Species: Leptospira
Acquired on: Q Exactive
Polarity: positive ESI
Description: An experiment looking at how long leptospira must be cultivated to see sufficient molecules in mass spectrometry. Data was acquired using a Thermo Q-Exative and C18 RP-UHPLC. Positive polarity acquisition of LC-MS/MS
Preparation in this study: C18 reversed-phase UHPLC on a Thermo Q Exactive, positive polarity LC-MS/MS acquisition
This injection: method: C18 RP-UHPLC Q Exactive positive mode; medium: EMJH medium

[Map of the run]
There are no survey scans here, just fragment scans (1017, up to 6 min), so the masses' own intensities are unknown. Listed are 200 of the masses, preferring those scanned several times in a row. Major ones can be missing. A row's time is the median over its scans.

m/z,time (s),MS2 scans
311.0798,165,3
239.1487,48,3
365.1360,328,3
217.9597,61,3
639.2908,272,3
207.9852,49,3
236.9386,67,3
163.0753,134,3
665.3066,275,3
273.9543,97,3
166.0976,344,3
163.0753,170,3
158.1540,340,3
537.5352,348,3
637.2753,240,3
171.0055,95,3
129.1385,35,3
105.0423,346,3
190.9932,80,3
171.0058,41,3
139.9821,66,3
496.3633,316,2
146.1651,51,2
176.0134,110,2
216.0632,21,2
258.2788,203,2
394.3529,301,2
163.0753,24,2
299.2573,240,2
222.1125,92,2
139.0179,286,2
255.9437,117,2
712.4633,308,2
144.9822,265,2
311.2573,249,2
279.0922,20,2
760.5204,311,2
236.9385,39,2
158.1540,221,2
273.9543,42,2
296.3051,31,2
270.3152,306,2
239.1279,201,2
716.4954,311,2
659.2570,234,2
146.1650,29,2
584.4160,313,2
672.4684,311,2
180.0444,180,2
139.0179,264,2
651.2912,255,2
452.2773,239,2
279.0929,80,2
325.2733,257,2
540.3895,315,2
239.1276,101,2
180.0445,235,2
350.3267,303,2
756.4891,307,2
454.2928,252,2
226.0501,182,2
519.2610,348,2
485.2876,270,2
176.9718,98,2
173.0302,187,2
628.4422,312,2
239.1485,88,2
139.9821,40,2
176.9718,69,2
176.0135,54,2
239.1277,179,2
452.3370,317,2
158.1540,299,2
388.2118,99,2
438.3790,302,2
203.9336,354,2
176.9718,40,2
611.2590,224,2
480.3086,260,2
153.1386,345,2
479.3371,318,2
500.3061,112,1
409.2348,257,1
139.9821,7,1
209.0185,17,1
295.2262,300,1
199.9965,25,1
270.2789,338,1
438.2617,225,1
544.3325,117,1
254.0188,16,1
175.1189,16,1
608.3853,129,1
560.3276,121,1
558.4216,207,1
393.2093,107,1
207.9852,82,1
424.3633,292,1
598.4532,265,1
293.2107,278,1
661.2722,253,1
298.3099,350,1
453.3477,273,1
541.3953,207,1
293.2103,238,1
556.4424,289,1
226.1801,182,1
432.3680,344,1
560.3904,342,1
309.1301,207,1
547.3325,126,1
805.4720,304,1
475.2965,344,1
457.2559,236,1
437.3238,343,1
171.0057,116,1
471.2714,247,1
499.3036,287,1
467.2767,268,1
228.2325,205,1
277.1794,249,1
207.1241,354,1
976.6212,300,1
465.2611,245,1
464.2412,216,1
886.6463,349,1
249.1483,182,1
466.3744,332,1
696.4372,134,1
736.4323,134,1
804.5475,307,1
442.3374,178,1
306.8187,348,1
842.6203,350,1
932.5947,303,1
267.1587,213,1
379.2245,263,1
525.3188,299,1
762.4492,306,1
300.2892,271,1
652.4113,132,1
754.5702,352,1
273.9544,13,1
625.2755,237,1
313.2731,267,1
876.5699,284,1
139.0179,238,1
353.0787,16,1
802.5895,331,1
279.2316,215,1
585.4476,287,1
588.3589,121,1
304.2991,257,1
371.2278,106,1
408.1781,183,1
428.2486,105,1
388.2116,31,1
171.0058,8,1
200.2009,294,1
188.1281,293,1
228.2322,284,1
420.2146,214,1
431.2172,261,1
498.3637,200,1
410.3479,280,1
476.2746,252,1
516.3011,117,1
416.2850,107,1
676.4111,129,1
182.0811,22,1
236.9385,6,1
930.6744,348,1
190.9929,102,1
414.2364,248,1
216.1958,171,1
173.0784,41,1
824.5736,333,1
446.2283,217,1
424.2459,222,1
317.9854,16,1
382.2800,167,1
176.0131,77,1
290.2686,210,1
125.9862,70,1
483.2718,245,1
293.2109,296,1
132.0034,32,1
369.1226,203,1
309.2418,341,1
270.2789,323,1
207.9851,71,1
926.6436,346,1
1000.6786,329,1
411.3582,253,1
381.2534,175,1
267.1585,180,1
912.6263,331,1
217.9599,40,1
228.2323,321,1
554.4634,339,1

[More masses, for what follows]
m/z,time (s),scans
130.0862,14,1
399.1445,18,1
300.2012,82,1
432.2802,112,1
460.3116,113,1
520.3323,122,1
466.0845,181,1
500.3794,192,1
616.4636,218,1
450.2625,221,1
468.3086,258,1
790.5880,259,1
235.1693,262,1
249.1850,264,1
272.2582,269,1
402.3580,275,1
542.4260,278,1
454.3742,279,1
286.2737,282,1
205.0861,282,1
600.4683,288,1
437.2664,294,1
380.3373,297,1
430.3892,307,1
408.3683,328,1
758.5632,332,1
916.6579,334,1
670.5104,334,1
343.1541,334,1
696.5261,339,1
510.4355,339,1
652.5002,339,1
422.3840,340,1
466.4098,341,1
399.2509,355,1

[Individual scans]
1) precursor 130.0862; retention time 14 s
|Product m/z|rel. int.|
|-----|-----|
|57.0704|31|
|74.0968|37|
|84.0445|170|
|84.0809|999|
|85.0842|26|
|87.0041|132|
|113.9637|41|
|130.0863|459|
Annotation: [M+H]+ of Pipecolic acid (C6H11NO2); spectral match. O=C(O)C1CCCCN1.
Annotated peaks: 57.0704: C4H9+ | 74.0968: C4H12N+ | 84.0445: C4H6NO+ | 84.0809: C5H10N+ tetrahydropyridinium (piperidine type) | 130.0863: C6H12NO2+ precursor

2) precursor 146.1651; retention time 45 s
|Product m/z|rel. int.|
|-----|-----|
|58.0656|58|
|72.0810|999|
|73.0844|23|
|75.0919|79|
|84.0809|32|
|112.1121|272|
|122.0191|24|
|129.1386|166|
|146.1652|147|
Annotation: Neutral formula C7H19N3 ([M+H]+); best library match spermidine, SMILES C(N)CCNCCCCN.
Annotated peaks: 58.0656: C3H8N+ | 72.0810: C4H10N+ from *CCCCN | 75.0919: C3H11N2+ | 129.1386: C7H17N2+ | 146.1652: C7H20N3+ precursor

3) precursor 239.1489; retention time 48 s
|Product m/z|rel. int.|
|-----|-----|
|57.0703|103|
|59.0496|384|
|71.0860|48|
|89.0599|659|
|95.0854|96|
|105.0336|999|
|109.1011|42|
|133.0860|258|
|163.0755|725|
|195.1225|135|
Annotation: Tentatively pentaethylene glycol, OCCOCCOCCOCCOCCO (C10H22O6, [M+H]+). Class: Organooxygen compounds.
Chance of each structure for C10H22O6 [M+H]+: 0.53 pentaethylene glycol, OCCOCCOCCOCCOCCO | 0.47 none of these
Annotated peaks: 57.0703: C4H9+ | 59.0496: C3H7O+ | 71.0860: C5H11+ | 89.0599: C4H9O2+ | 95.0854: C7H11+ | 105.0336: C7H5O+ | 109.1011: C8H13+ | 133.0860: C6H13O3+ | 195.1225: C8H19O5+

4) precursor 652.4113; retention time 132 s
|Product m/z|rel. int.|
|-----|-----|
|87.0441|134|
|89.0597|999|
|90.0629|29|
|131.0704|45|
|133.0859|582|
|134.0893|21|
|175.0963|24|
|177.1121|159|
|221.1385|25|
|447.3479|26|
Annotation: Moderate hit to HO-PEG14-OH, OCCOCCOCCOCCOCCOCCOCCOCCOCCOCCOCCOCCOCCOCCO; C28H58O15 as [M+NH4]+. The formula is firmer than the structure.
Annotated peaks: 87.0441: C4H7O2+ | 89.0597: C4H9O2+ | 131.0704: C6H11O3+ | 133.0859: C6H13O3+ | 175.0963: C8H15O4+ | 177.1121: C8H17O4+ | 221.1385: C10H21O5+

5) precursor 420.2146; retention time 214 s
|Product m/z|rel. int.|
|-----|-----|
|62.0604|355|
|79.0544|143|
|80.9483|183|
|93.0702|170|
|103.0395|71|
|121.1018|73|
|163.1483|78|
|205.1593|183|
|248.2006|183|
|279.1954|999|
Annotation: LPE 14:3, C19H34NO7P, [M+H]+; lysophosphatidylethanolamine by its class-specific fragments.
Annotated peaks: 62.0604: C2H8NO+ | 79.0544: C6H7+ | 93.0702: C7H9+ | 103.0395: C4H7O3+ | 121.1018: C9H13+ | 163.1483: C12H19+ | 205.1593: C14H21O+ | 248.2006: C16H26NO+ | 279.1954: C17H27O3+

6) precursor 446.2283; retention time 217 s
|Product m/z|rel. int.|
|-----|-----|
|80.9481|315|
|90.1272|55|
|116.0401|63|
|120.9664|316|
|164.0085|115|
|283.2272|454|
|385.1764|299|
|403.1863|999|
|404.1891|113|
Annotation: A weak lead: LPE 14:1, C19H38NO7P, [M+Na]+.
Annotated peaks: 164.0085: C2H8NNaO4P+ | 283.2272: C17H31O3+ | 385.1764: C17H31NaO6P+ | 403.1863: C17H33NaO7P+

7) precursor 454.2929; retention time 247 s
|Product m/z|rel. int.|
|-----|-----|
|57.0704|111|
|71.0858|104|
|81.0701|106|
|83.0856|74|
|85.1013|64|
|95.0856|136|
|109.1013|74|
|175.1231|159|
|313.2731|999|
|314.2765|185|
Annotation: Level 3: LPE 16:0 | C21H44NO7P | [M+H]+.
Annotated peaks: 57.0704: C4H9+ | 71.0858: C5H11+ | 81.0701: C6H9+ | 83.0856: C6H11+ | 85.1013: C6H13+ | 95.0856: C7H11+ | 109.1013: C8H13+ | 313.2731: C19H37O3+

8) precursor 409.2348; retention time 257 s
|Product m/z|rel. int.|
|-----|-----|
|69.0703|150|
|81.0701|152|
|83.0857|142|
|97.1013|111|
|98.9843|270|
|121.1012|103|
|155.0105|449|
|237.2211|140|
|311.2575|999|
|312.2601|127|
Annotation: A weak lead: LPA 16:1, C19H37O7P, [M+H]+.
Annotated peaks: 69.0703: C5H9+ | 81.0701: C6H9+ | 83.0857: C6H11+ | 97.1013: C7H13+ | 98.9843: H4O4P+ | 121.1012: C9H13+ | 155.0105: C3H8O5P+ | 237.2211: C16H29O+ | 311.2575: C19H35O3+

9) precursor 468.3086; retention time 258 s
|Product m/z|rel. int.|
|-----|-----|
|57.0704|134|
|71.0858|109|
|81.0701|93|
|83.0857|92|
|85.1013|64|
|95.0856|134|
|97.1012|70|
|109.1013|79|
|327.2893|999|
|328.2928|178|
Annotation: LPE 17:0, C22H46NO7P, [M+H]+; lysophosphatidylethanolamine by its class-specific fragments.
Annotated peaks: 57.0704: C4H9+ | 71.0858: C5H11+ | 81.0701: C6H9+ | 83.0857: C6H11+ | 85.1013: C6H13+ | 95.0856: C7H11+ | 97.1012: C7H13+ | 109.1013: C8H13+ | 327.2893: C20H39O3+

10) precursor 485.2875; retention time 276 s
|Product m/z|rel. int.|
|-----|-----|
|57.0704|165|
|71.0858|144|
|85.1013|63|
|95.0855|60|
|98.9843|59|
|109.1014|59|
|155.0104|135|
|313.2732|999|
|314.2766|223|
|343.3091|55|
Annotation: [M+H]+ of C22H45O9P. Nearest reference: LPG 16:0; the fit is partial.
Annotated peaks: 109.1014: C8H13+ | 155.0104: C3H8O5P+ | 313.2732: C19H37O3+

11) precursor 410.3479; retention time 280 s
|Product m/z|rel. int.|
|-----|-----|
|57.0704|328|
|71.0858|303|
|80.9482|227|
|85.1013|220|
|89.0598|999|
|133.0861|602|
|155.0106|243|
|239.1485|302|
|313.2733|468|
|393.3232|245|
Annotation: [M+NH4]+ of C21H44O6; a weak lead is 2-[2-[2-[2-(2-undecoxyethoxy)ethoxy]ethoxy]ethoxy]ethanol, CCCCCCCCCCCOCCOCCOCCOCCOCCO or something close to it. Class: Organooxygen compounds.
Annotated peaks: 57.0704: C4H9+ | 71.0858: C5H11+ | 85.1013: C6H13+ | 239.1485: C10H23O6+ | 313.2733: C19H37O3+

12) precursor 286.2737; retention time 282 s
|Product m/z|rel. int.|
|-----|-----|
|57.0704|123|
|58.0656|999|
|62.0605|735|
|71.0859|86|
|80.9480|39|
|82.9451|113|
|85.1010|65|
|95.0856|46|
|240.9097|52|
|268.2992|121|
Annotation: NAE 15:0, C17H35NO2, [M+H]+; N-acylethanolamine by its class-specific fragments.
Annotated peaks: 57.0704: C4H9+ | 58.0656: C3H8N+ | 62.0605: C2H8NO+ | 71.0859: C5H11+ | 85.1010: C6H13+ | 95.0856: C7H11+

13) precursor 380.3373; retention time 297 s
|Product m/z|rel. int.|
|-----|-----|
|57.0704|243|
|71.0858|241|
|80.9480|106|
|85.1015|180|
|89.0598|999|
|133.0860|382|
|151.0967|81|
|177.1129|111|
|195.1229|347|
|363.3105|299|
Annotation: Likely 3,6,9,12-Tetraoxatetracosan-1-ol, CCCCCCCCCCCCOCCOCCOCCOCCO or a close isomer (C20H42O5, [M+NH4]+). Class: Organooxygen compounds.
Annotated peaks: 57.0704: C4H9+ | 71.0858: C5H11+ | 85.1015: C6H13+ | 151.0967: C6H15O4+ | 195.1229: C8H19O5+ | 363.3105: C20H43O5+

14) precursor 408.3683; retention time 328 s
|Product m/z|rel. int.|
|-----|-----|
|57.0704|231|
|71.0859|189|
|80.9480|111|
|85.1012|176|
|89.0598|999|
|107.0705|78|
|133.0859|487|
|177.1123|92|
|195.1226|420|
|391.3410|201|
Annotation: [M+NH4]+ of C22H46O5; a weak lead is 2-[2-[2-(2-tetradecoxyethoxy)ethoxy]ethoxy]ethanol, CCCCCCCCCCCCCCOCCOCCOCCOCCO or something close to it. Class: Organooxygen compounds.
Annotated peaks: 57.0704: C4H9+ | 71.0859: C5H11+ | 85.1012: C6H13+ | 107.0705: C4H11O3+ | 195.1226: C8H19O5+ | 391.3410: C22H47O5+

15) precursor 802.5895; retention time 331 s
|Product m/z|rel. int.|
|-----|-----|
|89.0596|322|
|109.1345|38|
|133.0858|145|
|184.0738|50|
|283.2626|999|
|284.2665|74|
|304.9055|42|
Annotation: Likely CCCCCCCCCCCCCCCC(=O)OCCOCCOCCOCCOCCOCCOCCOCCOCCOCCOCCOCCO or a close isomer (C40H80O14, [M+NH4]+). Class: Fatty Acyls.
Annotated peaks: 89.0596: C4H9O2+ | 133.0858: C6H13O3+ | 283.2626: C18H35O2+

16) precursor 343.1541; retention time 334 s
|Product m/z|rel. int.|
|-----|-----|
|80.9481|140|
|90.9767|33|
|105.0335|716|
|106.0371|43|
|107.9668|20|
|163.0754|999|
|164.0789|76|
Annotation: Likely Di(propylene glycol) dibenzoate, CC(COCC(C)OC(=O)c1ccccc1)OC(=O)c1ccccc1 or a close isomer (C20H22O5, [M+H]+). Class: Benzene and substituted derivatives.
Chance of each structure for C20H22O5 [M+H]+: 0.48 Di(propylene glycol) dibenzoate, CC(COCC(C)OC(=O)c1ccccc1)OC(=O)c1ccccc1 | 0.11 2-(2-benzoyloxypropoxy)propyl benzoate, CC(COC(=O)c1ccccc1)OCC(C)OC(=O)c1ccccc1 | 0.10 3-(3-benzoyloxypropoxy)propyl benzoate, O=C(OCCCOCCCOC(=O)c1ccccc1)c1ccccc1 | 0.09 2-(1-benzoyloxypropan-2-yloxy)propyl benzoate, CC(COC(=O)c1ccccc1)OC(C)COC(=O)c1ccccc1 | 0.22 none of these
Annotated peaks: 105.0335: C7H5O+ | 163.0754: C10H11O2+

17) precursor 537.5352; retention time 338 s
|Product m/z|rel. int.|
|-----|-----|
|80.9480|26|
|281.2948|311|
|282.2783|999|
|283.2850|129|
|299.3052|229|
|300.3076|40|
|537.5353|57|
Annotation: [M+H]+ of C34H68N2O2; a weak lead is N-[2-(hexadecanoylamino)ethyl]hexadecanamide, CCCCCCCCCCCCCCCC(=O)NCCNC(=O)CCCCCCCCCCCCCCC or something close to it. Class: Fatty Acyls.
Annotated peaks: 281.2948: C18H37N2+ | 282.2783: C18H36NO+ | 299.3052: C18H39N2O+ | 537.5353: C34H69N2O2+ precursor

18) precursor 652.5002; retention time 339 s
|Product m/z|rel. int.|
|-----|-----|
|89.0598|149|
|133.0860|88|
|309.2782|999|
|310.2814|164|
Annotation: [M+NH4]+ of C34H66O10; a weak lead is CCCCCCCCC=CCCCCCCCC(=O)OCCOCCOCCOCCOCCOCCOCCOCCO or something close to it. Class: Fatty Acyls.
Annotated peaks: 309.2782: C20H37O2+

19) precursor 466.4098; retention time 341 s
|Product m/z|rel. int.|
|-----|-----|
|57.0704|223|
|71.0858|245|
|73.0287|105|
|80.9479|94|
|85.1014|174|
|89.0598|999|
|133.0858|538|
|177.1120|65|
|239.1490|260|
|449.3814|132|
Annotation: [M+NH4]+ of C25H52O6; a weak lead is CCCCCCCCCCCCCCCOCCOCCOCCOCCOCCO or something close to it. Class: Organooxygen compounds.
Annotated peaks: 57.0704: C4H9+ | 71.0858: C5H11+ | 73.0287: C3H5O2+ | 85.1014: C6H13+ | 239.1490: C10H23O6+

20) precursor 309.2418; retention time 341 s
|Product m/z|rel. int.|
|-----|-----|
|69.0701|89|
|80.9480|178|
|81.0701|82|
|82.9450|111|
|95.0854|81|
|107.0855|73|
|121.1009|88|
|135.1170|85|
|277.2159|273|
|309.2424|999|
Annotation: A weak lead: FA 18:3;O methyl ester, C19H32O3, [M+H]+.
Annotated peaks: 69.0701: C5H9+ | 81.0701: C6H9+ | 95.0854: C7H11+ | 107.0855: C8H11+ | 121.1009: C9H13+ | 135.1170: C10H15+ | 277.2159: C18H29O2+ | 309.2424: C19H33O3+ precursor

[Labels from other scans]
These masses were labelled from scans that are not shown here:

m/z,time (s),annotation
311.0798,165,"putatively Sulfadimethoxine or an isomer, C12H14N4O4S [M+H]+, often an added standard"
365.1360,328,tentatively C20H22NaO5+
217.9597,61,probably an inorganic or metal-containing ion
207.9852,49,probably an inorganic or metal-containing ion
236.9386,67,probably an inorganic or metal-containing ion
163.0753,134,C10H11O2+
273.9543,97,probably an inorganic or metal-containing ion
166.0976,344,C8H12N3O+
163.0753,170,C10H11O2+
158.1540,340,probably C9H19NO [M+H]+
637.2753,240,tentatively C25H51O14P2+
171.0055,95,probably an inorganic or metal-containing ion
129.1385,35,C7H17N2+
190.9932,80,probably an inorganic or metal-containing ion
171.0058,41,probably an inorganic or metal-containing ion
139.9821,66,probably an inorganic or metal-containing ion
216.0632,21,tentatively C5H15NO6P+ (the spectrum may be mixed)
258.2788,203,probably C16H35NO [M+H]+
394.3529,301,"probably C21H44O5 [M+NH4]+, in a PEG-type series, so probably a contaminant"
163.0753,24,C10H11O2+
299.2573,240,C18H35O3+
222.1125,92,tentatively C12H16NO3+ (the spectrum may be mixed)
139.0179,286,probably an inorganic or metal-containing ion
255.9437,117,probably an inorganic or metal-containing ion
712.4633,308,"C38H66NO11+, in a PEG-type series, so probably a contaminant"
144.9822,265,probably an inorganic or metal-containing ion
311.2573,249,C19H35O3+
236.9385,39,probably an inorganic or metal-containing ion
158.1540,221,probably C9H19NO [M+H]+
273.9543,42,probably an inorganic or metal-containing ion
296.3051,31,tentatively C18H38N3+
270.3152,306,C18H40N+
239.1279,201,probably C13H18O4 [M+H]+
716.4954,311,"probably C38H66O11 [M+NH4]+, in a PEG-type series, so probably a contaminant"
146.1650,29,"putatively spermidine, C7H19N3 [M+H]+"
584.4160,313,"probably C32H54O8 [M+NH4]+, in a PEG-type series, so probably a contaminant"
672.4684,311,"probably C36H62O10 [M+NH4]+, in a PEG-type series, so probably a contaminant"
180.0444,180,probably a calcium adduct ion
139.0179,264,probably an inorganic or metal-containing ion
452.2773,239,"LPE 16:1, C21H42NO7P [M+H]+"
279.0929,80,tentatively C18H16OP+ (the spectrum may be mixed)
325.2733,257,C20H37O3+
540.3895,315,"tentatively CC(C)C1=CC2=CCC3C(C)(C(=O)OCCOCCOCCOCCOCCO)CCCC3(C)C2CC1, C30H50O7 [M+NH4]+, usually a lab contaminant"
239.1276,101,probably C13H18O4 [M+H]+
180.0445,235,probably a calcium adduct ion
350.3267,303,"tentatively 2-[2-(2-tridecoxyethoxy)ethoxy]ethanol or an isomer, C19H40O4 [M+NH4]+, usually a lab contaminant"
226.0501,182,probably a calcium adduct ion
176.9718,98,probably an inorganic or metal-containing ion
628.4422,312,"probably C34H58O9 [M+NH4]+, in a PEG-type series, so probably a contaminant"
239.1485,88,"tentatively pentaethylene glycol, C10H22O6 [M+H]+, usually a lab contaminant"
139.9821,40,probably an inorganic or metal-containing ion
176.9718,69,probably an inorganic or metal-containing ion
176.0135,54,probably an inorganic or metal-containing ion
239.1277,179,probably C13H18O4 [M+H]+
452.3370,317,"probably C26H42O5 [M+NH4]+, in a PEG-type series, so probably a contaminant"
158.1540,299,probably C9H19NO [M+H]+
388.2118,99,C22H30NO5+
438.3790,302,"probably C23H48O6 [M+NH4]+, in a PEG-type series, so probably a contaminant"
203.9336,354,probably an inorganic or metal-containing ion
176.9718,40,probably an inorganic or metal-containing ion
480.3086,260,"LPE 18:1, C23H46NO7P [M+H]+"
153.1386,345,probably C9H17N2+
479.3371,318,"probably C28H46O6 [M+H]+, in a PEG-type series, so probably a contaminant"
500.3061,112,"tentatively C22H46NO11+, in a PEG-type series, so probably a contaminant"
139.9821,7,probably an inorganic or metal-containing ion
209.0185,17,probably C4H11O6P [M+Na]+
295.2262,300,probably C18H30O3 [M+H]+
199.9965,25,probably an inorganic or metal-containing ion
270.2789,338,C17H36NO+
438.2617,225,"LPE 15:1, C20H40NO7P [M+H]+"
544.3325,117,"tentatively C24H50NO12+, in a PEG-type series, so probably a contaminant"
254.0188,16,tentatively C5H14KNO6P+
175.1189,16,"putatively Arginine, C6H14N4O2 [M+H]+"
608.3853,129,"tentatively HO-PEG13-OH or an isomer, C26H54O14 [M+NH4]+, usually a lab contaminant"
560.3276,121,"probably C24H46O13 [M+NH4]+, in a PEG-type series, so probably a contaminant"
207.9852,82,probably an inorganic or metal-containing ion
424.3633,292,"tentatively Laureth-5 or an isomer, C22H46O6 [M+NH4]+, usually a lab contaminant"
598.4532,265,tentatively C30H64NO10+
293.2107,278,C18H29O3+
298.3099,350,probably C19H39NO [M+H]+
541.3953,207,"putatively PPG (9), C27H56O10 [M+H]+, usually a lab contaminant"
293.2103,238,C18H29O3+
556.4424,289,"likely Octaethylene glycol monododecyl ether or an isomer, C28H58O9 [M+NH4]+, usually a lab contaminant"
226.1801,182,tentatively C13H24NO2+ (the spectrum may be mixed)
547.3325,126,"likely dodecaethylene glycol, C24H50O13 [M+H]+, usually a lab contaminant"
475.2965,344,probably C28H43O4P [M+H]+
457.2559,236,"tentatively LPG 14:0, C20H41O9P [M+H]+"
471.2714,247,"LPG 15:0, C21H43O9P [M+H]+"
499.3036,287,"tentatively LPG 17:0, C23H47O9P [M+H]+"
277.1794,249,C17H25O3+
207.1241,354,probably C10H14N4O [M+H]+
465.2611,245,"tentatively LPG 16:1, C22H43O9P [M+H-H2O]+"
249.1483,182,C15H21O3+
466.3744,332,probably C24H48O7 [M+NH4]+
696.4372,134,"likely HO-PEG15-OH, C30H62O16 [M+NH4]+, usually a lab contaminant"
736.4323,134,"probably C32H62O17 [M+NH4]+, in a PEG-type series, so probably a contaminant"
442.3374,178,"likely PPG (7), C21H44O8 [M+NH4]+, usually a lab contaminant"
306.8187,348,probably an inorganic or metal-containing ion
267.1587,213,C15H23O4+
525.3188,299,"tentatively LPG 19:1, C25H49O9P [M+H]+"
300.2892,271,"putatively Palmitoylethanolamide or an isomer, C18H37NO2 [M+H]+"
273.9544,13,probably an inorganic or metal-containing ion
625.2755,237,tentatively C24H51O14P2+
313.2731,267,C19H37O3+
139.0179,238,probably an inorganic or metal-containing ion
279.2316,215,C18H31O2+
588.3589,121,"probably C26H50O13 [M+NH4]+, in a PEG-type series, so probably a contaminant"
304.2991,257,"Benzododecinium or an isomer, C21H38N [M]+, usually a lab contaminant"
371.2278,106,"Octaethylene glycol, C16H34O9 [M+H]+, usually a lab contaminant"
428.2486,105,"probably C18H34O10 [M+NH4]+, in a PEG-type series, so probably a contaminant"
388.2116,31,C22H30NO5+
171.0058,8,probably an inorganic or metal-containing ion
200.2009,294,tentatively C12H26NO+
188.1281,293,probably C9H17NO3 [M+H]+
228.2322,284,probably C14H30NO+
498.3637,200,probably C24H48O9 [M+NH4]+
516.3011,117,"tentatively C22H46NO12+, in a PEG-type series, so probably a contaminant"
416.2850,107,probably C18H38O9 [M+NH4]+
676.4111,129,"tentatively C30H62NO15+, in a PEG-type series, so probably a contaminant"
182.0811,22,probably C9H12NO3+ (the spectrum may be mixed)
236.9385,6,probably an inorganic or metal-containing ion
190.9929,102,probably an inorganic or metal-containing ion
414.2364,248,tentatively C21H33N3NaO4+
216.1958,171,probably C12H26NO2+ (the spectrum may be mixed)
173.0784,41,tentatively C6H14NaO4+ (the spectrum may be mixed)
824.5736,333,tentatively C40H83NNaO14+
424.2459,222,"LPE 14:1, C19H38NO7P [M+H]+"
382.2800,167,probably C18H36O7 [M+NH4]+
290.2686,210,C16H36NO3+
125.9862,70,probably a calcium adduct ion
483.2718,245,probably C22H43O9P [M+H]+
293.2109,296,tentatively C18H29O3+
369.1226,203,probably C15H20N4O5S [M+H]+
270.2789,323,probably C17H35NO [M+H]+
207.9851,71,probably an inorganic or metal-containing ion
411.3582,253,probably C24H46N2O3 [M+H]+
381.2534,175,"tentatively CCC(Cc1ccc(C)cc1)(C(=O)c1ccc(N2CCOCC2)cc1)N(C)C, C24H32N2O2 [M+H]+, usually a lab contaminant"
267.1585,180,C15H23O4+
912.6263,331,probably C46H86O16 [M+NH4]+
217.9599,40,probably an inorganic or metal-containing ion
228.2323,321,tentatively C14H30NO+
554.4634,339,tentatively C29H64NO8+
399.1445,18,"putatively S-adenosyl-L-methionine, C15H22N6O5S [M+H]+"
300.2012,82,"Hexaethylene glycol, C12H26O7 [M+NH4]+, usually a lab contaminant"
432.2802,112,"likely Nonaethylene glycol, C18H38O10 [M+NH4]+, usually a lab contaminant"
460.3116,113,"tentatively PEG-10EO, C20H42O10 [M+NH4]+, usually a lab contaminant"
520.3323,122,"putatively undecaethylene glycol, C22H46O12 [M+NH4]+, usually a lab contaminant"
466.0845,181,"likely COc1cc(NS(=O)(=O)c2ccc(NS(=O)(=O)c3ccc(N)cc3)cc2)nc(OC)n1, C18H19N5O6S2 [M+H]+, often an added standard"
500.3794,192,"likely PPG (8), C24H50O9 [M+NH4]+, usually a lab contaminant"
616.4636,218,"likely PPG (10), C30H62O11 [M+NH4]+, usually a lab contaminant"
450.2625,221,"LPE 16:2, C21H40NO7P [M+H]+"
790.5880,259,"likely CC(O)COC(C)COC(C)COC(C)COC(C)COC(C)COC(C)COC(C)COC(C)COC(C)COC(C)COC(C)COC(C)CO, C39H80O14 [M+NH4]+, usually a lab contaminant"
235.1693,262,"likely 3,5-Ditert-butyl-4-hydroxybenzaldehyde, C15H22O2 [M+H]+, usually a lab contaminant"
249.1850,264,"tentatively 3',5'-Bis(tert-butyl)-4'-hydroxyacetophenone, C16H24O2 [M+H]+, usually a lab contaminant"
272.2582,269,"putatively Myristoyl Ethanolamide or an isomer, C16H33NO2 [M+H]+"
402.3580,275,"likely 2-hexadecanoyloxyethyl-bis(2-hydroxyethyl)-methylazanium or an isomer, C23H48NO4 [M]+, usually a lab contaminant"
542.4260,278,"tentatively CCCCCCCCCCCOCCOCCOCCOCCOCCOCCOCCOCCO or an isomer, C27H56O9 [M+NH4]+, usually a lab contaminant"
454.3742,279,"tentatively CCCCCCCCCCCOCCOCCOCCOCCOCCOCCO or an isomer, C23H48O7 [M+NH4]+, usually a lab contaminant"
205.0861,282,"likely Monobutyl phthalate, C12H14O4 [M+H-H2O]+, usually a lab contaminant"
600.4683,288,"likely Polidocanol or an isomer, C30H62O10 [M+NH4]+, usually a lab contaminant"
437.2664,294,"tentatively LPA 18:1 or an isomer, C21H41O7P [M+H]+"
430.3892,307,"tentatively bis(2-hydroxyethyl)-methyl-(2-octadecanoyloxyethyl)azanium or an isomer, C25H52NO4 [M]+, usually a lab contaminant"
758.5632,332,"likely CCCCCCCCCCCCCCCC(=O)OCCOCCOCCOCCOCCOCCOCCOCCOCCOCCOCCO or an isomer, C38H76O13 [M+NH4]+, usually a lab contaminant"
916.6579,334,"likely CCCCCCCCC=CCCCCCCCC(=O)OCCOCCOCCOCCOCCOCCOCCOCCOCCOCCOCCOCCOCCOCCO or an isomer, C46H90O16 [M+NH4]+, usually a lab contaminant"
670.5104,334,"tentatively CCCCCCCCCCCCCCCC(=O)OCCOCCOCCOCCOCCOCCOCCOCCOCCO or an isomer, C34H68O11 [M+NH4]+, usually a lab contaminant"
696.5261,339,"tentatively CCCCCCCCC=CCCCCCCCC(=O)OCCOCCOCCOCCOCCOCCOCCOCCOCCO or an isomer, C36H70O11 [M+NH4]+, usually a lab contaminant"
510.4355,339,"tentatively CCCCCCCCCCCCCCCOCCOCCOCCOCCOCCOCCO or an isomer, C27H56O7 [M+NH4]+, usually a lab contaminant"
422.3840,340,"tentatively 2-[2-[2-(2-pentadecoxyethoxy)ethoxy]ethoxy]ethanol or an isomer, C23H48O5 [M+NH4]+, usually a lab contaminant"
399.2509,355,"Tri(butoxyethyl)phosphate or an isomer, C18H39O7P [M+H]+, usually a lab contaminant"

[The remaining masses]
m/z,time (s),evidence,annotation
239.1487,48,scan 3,"tentatively pentaethylene glycol, C10H22O6 [M+H]+, usually a lab contaminant"
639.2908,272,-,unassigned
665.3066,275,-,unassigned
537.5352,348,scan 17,"tentatively N-[2-(hexadecanoylamino)ethyl]hexadecanamide or an isomer, C34H68N2O2 [M+H]+, usually a lab contaminant"
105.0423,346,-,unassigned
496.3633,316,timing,"probably [M+NH4]+ of the molecule that gives 479.3371 (C28H46O6), in a PEG-type series, so probably a contaminant"
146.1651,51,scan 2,"putatively spermidine, C7H19N3 [M+H]+"
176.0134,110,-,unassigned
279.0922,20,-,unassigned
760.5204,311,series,"likely an ethoxylated polymer, in a series 44.026 Da apart in neutral mass"
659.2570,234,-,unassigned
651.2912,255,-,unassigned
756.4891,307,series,"likely an ethoxylated polymer, in a series 44.026 Da apart in neutral mass"
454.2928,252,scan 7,"LPE 16:0, C21H44NO7P [M+H]+"
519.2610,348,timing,probably [M+2Na-H]+ of the molecule that gives 475.2965 (C28H43O4P)
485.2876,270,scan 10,"tentatively LPG 16:0 or an isomer, C22H45O9P [M+H]+"
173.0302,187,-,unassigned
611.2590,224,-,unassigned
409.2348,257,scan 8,"tentatively LPA 16:1, C19H37O7P [M+H]+"
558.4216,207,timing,"probably [M+NH4]+ of the molecule that gives 541.3953 (putatively PPG (9)), usually a lab contaminant"
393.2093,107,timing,"probably [M+Na]+ of the molecule that gives 371.2278 (Octaethylene glycol), usually a lab contaminant"
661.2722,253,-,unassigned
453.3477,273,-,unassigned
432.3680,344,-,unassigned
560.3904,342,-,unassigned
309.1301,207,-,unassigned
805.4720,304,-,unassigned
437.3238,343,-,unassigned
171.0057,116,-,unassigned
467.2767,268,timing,probably [M+H-H2O]+ of the molecule that gives 485.2876 (tentatively LPG 16:0 or an isomer)
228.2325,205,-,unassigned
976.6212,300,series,"likely an ethoxylated polymer, in a series 44.026 Da apart in neutral mass"
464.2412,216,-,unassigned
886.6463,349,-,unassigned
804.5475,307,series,"likely an ethoxylated polymer, in a series 44.026 Da apart in neutral mass"
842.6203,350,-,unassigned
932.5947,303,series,"likely an ethoxylated polymer, in a series 44.026 Da apart in neutral mass"
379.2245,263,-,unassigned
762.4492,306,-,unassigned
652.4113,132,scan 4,"tentatively HO-PEG14-OH or an isomer, C28H58O15 [M+NH4]+, usually a lab contaminant"
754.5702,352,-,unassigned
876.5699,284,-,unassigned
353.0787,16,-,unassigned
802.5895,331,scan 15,"likely CCCCCCCCCCCCCCCC(=O)OCCOCCOCCOCCOCCOCCOCCOCCOCCOCCOCCOCCO or an isomer, C40H80O14 [M+NH4]+, usually a lab contaminant"
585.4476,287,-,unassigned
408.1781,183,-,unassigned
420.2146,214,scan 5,"LPE 14:3, C19H34NO7P [M+H]+"
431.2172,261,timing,probably [M+Na]+ of the molecule that gives 409.2348 (tentatively LPA 16:1)
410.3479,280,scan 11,"tentatively 2-[2-[2-[2-(2-undecoxyethoxy)ethoxy]ethoxy]ethoxy]ethanol or an isomer, C21H44O6 [M+NH4]+, usually a lab contaminant"
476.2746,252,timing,probably [M+Na]+ of the molecule that gives 454.2928 (LPE 16:0)
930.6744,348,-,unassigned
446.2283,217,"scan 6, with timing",probably [M+Na]+ of the molecule that gives 424.2459 (LPE 14:1)
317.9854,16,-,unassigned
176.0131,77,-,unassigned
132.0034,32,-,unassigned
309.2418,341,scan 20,"tentatively FA 18:3;O methyl ester, C19H32O3 [M+H]+"
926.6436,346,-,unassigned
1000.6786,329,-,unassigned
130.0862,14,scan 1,"putatively Pipecolic acid, C6H11NO2 [M+H]+"
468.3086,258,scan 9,"LPE 17:0, C22H46NO7P [M+H]+"
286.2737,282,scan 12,"NAE 15:0, C17H35NO2 [M+H]+"
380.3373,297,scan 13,"likely 3,6,9,12-Tetraoxatetracosan-1-ol or an isomer, C20H42O5 [M+NH4]+, usually a lab contaminant"
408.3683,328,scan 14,"tentatively 2-[2-[2-(2-tetradecoxyethoxy)ethoxy]ethoxy]ethanol or an isomer, C22H46O5 [M+NH4]+, usually a lab contaminant"
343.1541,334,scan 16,"likely Di(propylene glycol) dibenzoate or an isomer, C20H22O5 [M+H]+, usually a lab contaminant"
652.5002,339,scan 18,"tentatively CCCCCCCCC=CCCCCCCCC(=O)OCCOCCOCCOCCOCCOCCOCCOCCO or an isomer, C34H66O10 [M+NH4]+, usually a lab contaminant"
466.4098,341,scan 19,"tentatively CCCCCCCCCCCCCCCOCCOCCOCCOCCOCCO or an isomer, C25H52O6 [M+NH4]+, usually a lab contaminant"

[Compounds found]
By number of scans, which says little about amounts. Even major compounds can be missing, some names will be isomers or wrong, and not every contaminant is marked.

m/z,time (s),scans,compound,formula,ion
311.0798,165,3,"putatively Sulfadimethoxine or an isomer, often an added standard",C12H14N4O4S,[M+H]+
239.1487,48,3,"tentatively pentaethylene glycol, usually a lab contaminant",C10H22O6,[M+H]+
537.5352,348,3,"tentatively N-[2-(hexadecanoylamino)ethyl]hexadecanamide or an isomer, usually a lab contaminant",C34H68N2O2,[M+H]+
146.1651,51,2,putatively spermidine,C7H19N3,[M+H]+
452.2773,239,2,LPE 16:1,C21H42NO7P,[M+H]+
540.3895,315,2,"tentatively CC(C)C1=CC2=CCC3C(C)(C(=O)OCCOCCOCCOCCOCCO)CCCC3(C)C2CC1, usually a lab contaminant",C30H50O7,[M+NH4]+
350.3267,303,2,"tentatively 2-[2-(2-tridecoxyethoxy)ethoxy]ethanol or an isomer, usually a lab contaminant",C19H40O4,[M+NH4]+
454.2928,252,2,LPE 16:0,C21H44NO7P,[M+H]+
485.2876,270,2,tentatively LPG 16:0 or an isomer,C22H45O9P,[M+H]+
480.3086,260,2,LPE 18:1,C23H46NO7P,[M+H]+
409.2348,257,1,tentatively LPA 16:1,C19H37O7P,[M+H]+
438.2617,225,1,LPE 15:1,C20H40NO7P,[M+H]+
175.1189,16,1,putatively Arginine,C6H14N4O2,[M+H]+
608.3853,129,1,"tentatively HO-PEG13-OH or an isomer, usually a lab contaminant",C26H54O14,[M+NH4]+
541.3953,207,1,"putatively PPG (9), usually a lab contaminant",C27H56O10,[M+H]+
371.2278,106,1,"Octaethylene glycol, usually a lab contaminant",C16H34O9,[M+H]+
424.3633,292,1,"tentatively Laureth-5 or an isomer, usually a lab contaminant",C22H46O6,[M+NH4]+
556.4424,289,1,"likely Octaethylene glycol monododecyl ether or an isomer, usually a lab contaminant",C28H58O9,[M+NH4]+
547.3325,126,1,"likely dodecaethylene glycol, usually a lab contaminant",C24H50O13,[M+H]+
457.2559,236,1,tentatively LPG 14:0,C20H41O9P,[M+H]+
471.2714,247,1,LPG 15:0,C21H43O9P,[M+H]+
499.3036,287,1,tentatively LPG 17:0,C23H47O9P,[M+H]+
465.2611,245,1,tentatively LPG 16:1,C22H43O9P,[M+H-H2O]+
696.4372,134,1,"likely HO-PEG15-OH, usually a lab contaminant",C30H62O16,[M+NH4]+
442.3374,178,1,"likely PPG (7), usually a lab contaminant",C21H44O8,[M+NH4]+
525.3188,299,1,tentatively LPG 19:1,C25H49O9P,[M+H]+
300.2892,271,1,putatively Palmitoylethanolamide or an isomer,C18H37NO2,[M+H]+
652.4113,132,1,"tentatively HO-PEG14-OH or an isomer, usually a lab contaminant",C28H58O15,[M+NH4]+
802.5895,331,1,"likely CCCCCCCCCCCCCCCC(=O)OCCOCCOCCOCCOCCOCCOCCOCCOCCOCCOCCOCCO or an isomer, usually a lab contaminant",C40H80O14,[M+NH4]+
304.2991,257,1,"Benzododecinium or an isomer, usually a lab contaminant",C21H38N,[M]+
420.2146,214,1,LPE 14:3,C19H34NO7P,[M+H]+
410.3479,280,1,"tentatively 2-[2-[2-[2-(2-undecoxyethoxy)ethoxy]ethoxy]ethoxy]ethanol or an isomer, usually a lab contaminant",C21H44O6,[M+NH4]+
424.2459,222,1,LPE 14:1,C19H38NO7P,[M+H]+
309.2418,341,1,tentatively FA 18:3;O methyl ester,C19H32O3,[M+H]+
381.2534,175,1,"tentatively CCC(Cc1ccc(C)cc1)(C(=O)c1ccc(N2CCOCC2)cc1)N(C)C, usually a lab contaminant",C24H32N2O2,[M+H]+
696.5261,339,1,"tentatively CCCCCCCCC=CCCCCCCCC(=O)OCCOCCOCCOCCOCCOCCOCCOCCOCCO or an isomer, usually a lab contaminant",C36H70O11,[M+NH4]+
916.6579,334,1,"likely CCCCCCCCC=CCCCCCCCC(=O)OCCOCCOCCOCCOCCOCCOCCOCCOCCOCCOCCOCCOCCOCCO or an isomer, usually a lab contaminant",C46H90O16,[M+NH4]+
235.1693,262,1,"likely 3,5-Ditert-butyl-4-hydroxybenzaldehyde, usually a lab contaminant",C15H22O2,[M+H]+
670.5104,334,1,"tentatively CCCCCCCCCCCCCCCC(=O)OCCOCCOCCOCCOCCOCCOCCOCCOCCO or an isomer, usually a lab contaminant",C34H68O11,[M+NH4]+
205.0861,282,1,"likely Monobutyl phthalate, usually a lab contaminant",C12H14O4,[M+H-H2O]+
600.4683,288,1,"likely Polidocanol or an isomer, usually a lab contaminant",C30H62O10,[M+NH4]+
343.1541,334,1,"likely Di(propylene glycol) dibenzoate or an isomer, usually a lab contaminant",C20H22O5,[M+H]+
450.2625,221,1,LPE 16:2,C21H40NO7P,[M+H]+
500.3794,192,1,"likely PPG (8), usually a lab contaminant",C24H50O9,[M+NH4]+
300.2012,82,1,"Hexaethylene glycol, usually a lab contaminant",C12H26O7,[M+NH4]+
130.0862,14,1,putatively Pipecolic acid,C6H11NO2,[M+H]+
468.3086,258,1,LPE 17:0,C22H46NO7P,[M+H]+
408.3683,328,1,"tentatively 2-[2-[2-(2-tetradecoxyethoxy)ethoxy]ethoxy]ethanol or an isomer, usually a lab contaminant",C22H46O5,[M+NH4]+
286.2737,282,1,NAE 15:0,C17H35NO2,[M+H]+
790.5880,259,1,"likely CC(O)COC(C)COC(C)COC(C)COC(C)COC(C)COC(C)COC(C)COC(C)COC(C)COC(C)COC(C)COC(C)CO, usually a lab contaminant",C39H80O14,[M+NH4]+
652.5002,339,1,"tentatively CCCCCCCCC=CCCCCCCCC(=O)OCCOCCOCCOCCOCCOCCOCCOCCO or an isomer, usually a lab contaminant",C34H66O10,[M+NH4]+
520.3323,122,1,"putatively undecaethylene glycol, usually a lab contaminant",C22H46O12,[M+NH4]+
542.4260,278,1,"tentatively CCCCCCCCCCCOCCOCCOCCOCCOCCOCCOCCOCCO or an isomer, usually a lab contaminant",C27H56O9,[M+NH4]+
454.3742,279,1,"tentatively CCCCCCCCCCCOCCOCCOCCOCCOCCOCCO or an isomer, usually a lab contaminant",C23H48O7,[M+NH4]+
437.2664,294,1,tentatively LPA 18:1 or an isomer,C21H41O7P,[M+H]+
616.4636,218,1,"likely PPG (10), usually a lab contaminant",C30H62O11,[M+NH4]+
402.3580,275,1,"likely 2-hexadecanoyloxyethyl-bis(2-hydroxyethyl)-methylazanium or an isomer, usually a lab contaminant",C23H48NO4,[M]+
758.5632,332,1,"likely CCCCCCCCCCCCCCCC(=O)OCCOCCOCCOCCOCCOCCOCCOCCOCCOCCOCCO or an isomer, usually a lab contaminant",C38H76O13,[M+NH4]+
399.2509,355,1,"Tri(butoxyethyl)phosphate or an isomer, usually a lab contaminant",C18H39O7P,[M+H]+
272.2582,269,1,putatively Myristoyl Ethanolamide or an isomer,C16H33NO2,[M+H]+
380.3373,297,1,"likely 3,6,9,12-Tetraoxatetracosan-1-ol or an isomer, usually a lab contaminant",C20H42O5,[M+NH4]+
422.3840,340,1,"tentatively 2-[2-[2-(2-pentadecoxyethoxy)ethoxy]ethoxy]ethanol or an isomer, usually a lab contaminant",C23H48O5,[M+NH4]+
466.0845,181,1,"likely COc1cc(NS(=O)(=O)c2ccc(NS(=O)(=O)c3ccc(N)cc3)cc2)nc(OC)n1, often an added standard",C18H19N5O6S2,[M+H]+
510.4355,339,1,"tentatively CCCCCCCCCCCCCCCOCCOCCOCCOCCOCCOCCO or an isomer, usually a lab contaminant",C27H56O7,[M+NH4]+
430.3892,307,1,"tentatively bis(2-hydroxyethyl)-methyl-(2-octadecanoyloxyethyl)azanium or an isomer, usually a lab contaminant",C25H52NO4,[M]+
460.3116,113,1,"tentatively PEG-10EO, usually a lab contaminant",C20H42O10,[M+NH4]+
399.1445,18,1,putatively S-adenosyl-L-methionine,C15H22N6O5S,[M+H]+
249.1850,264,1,"tentatively 3',5'-Bis(tert-butyl)-4'-hydroxyacetophenone, usually a lab contaminant",C16H24O2,[M+H]+
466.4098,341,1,"tentatively CCCCCCCCCCCCCCCOCCOCCOCCOCCOCCO or an isomer, usually a lab contaminant",C25H52O6,[M+NH4]+
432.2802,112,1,"likely Nonaethylene glycol, usually a lab contaminant",C18H38O10,[M+NH4]+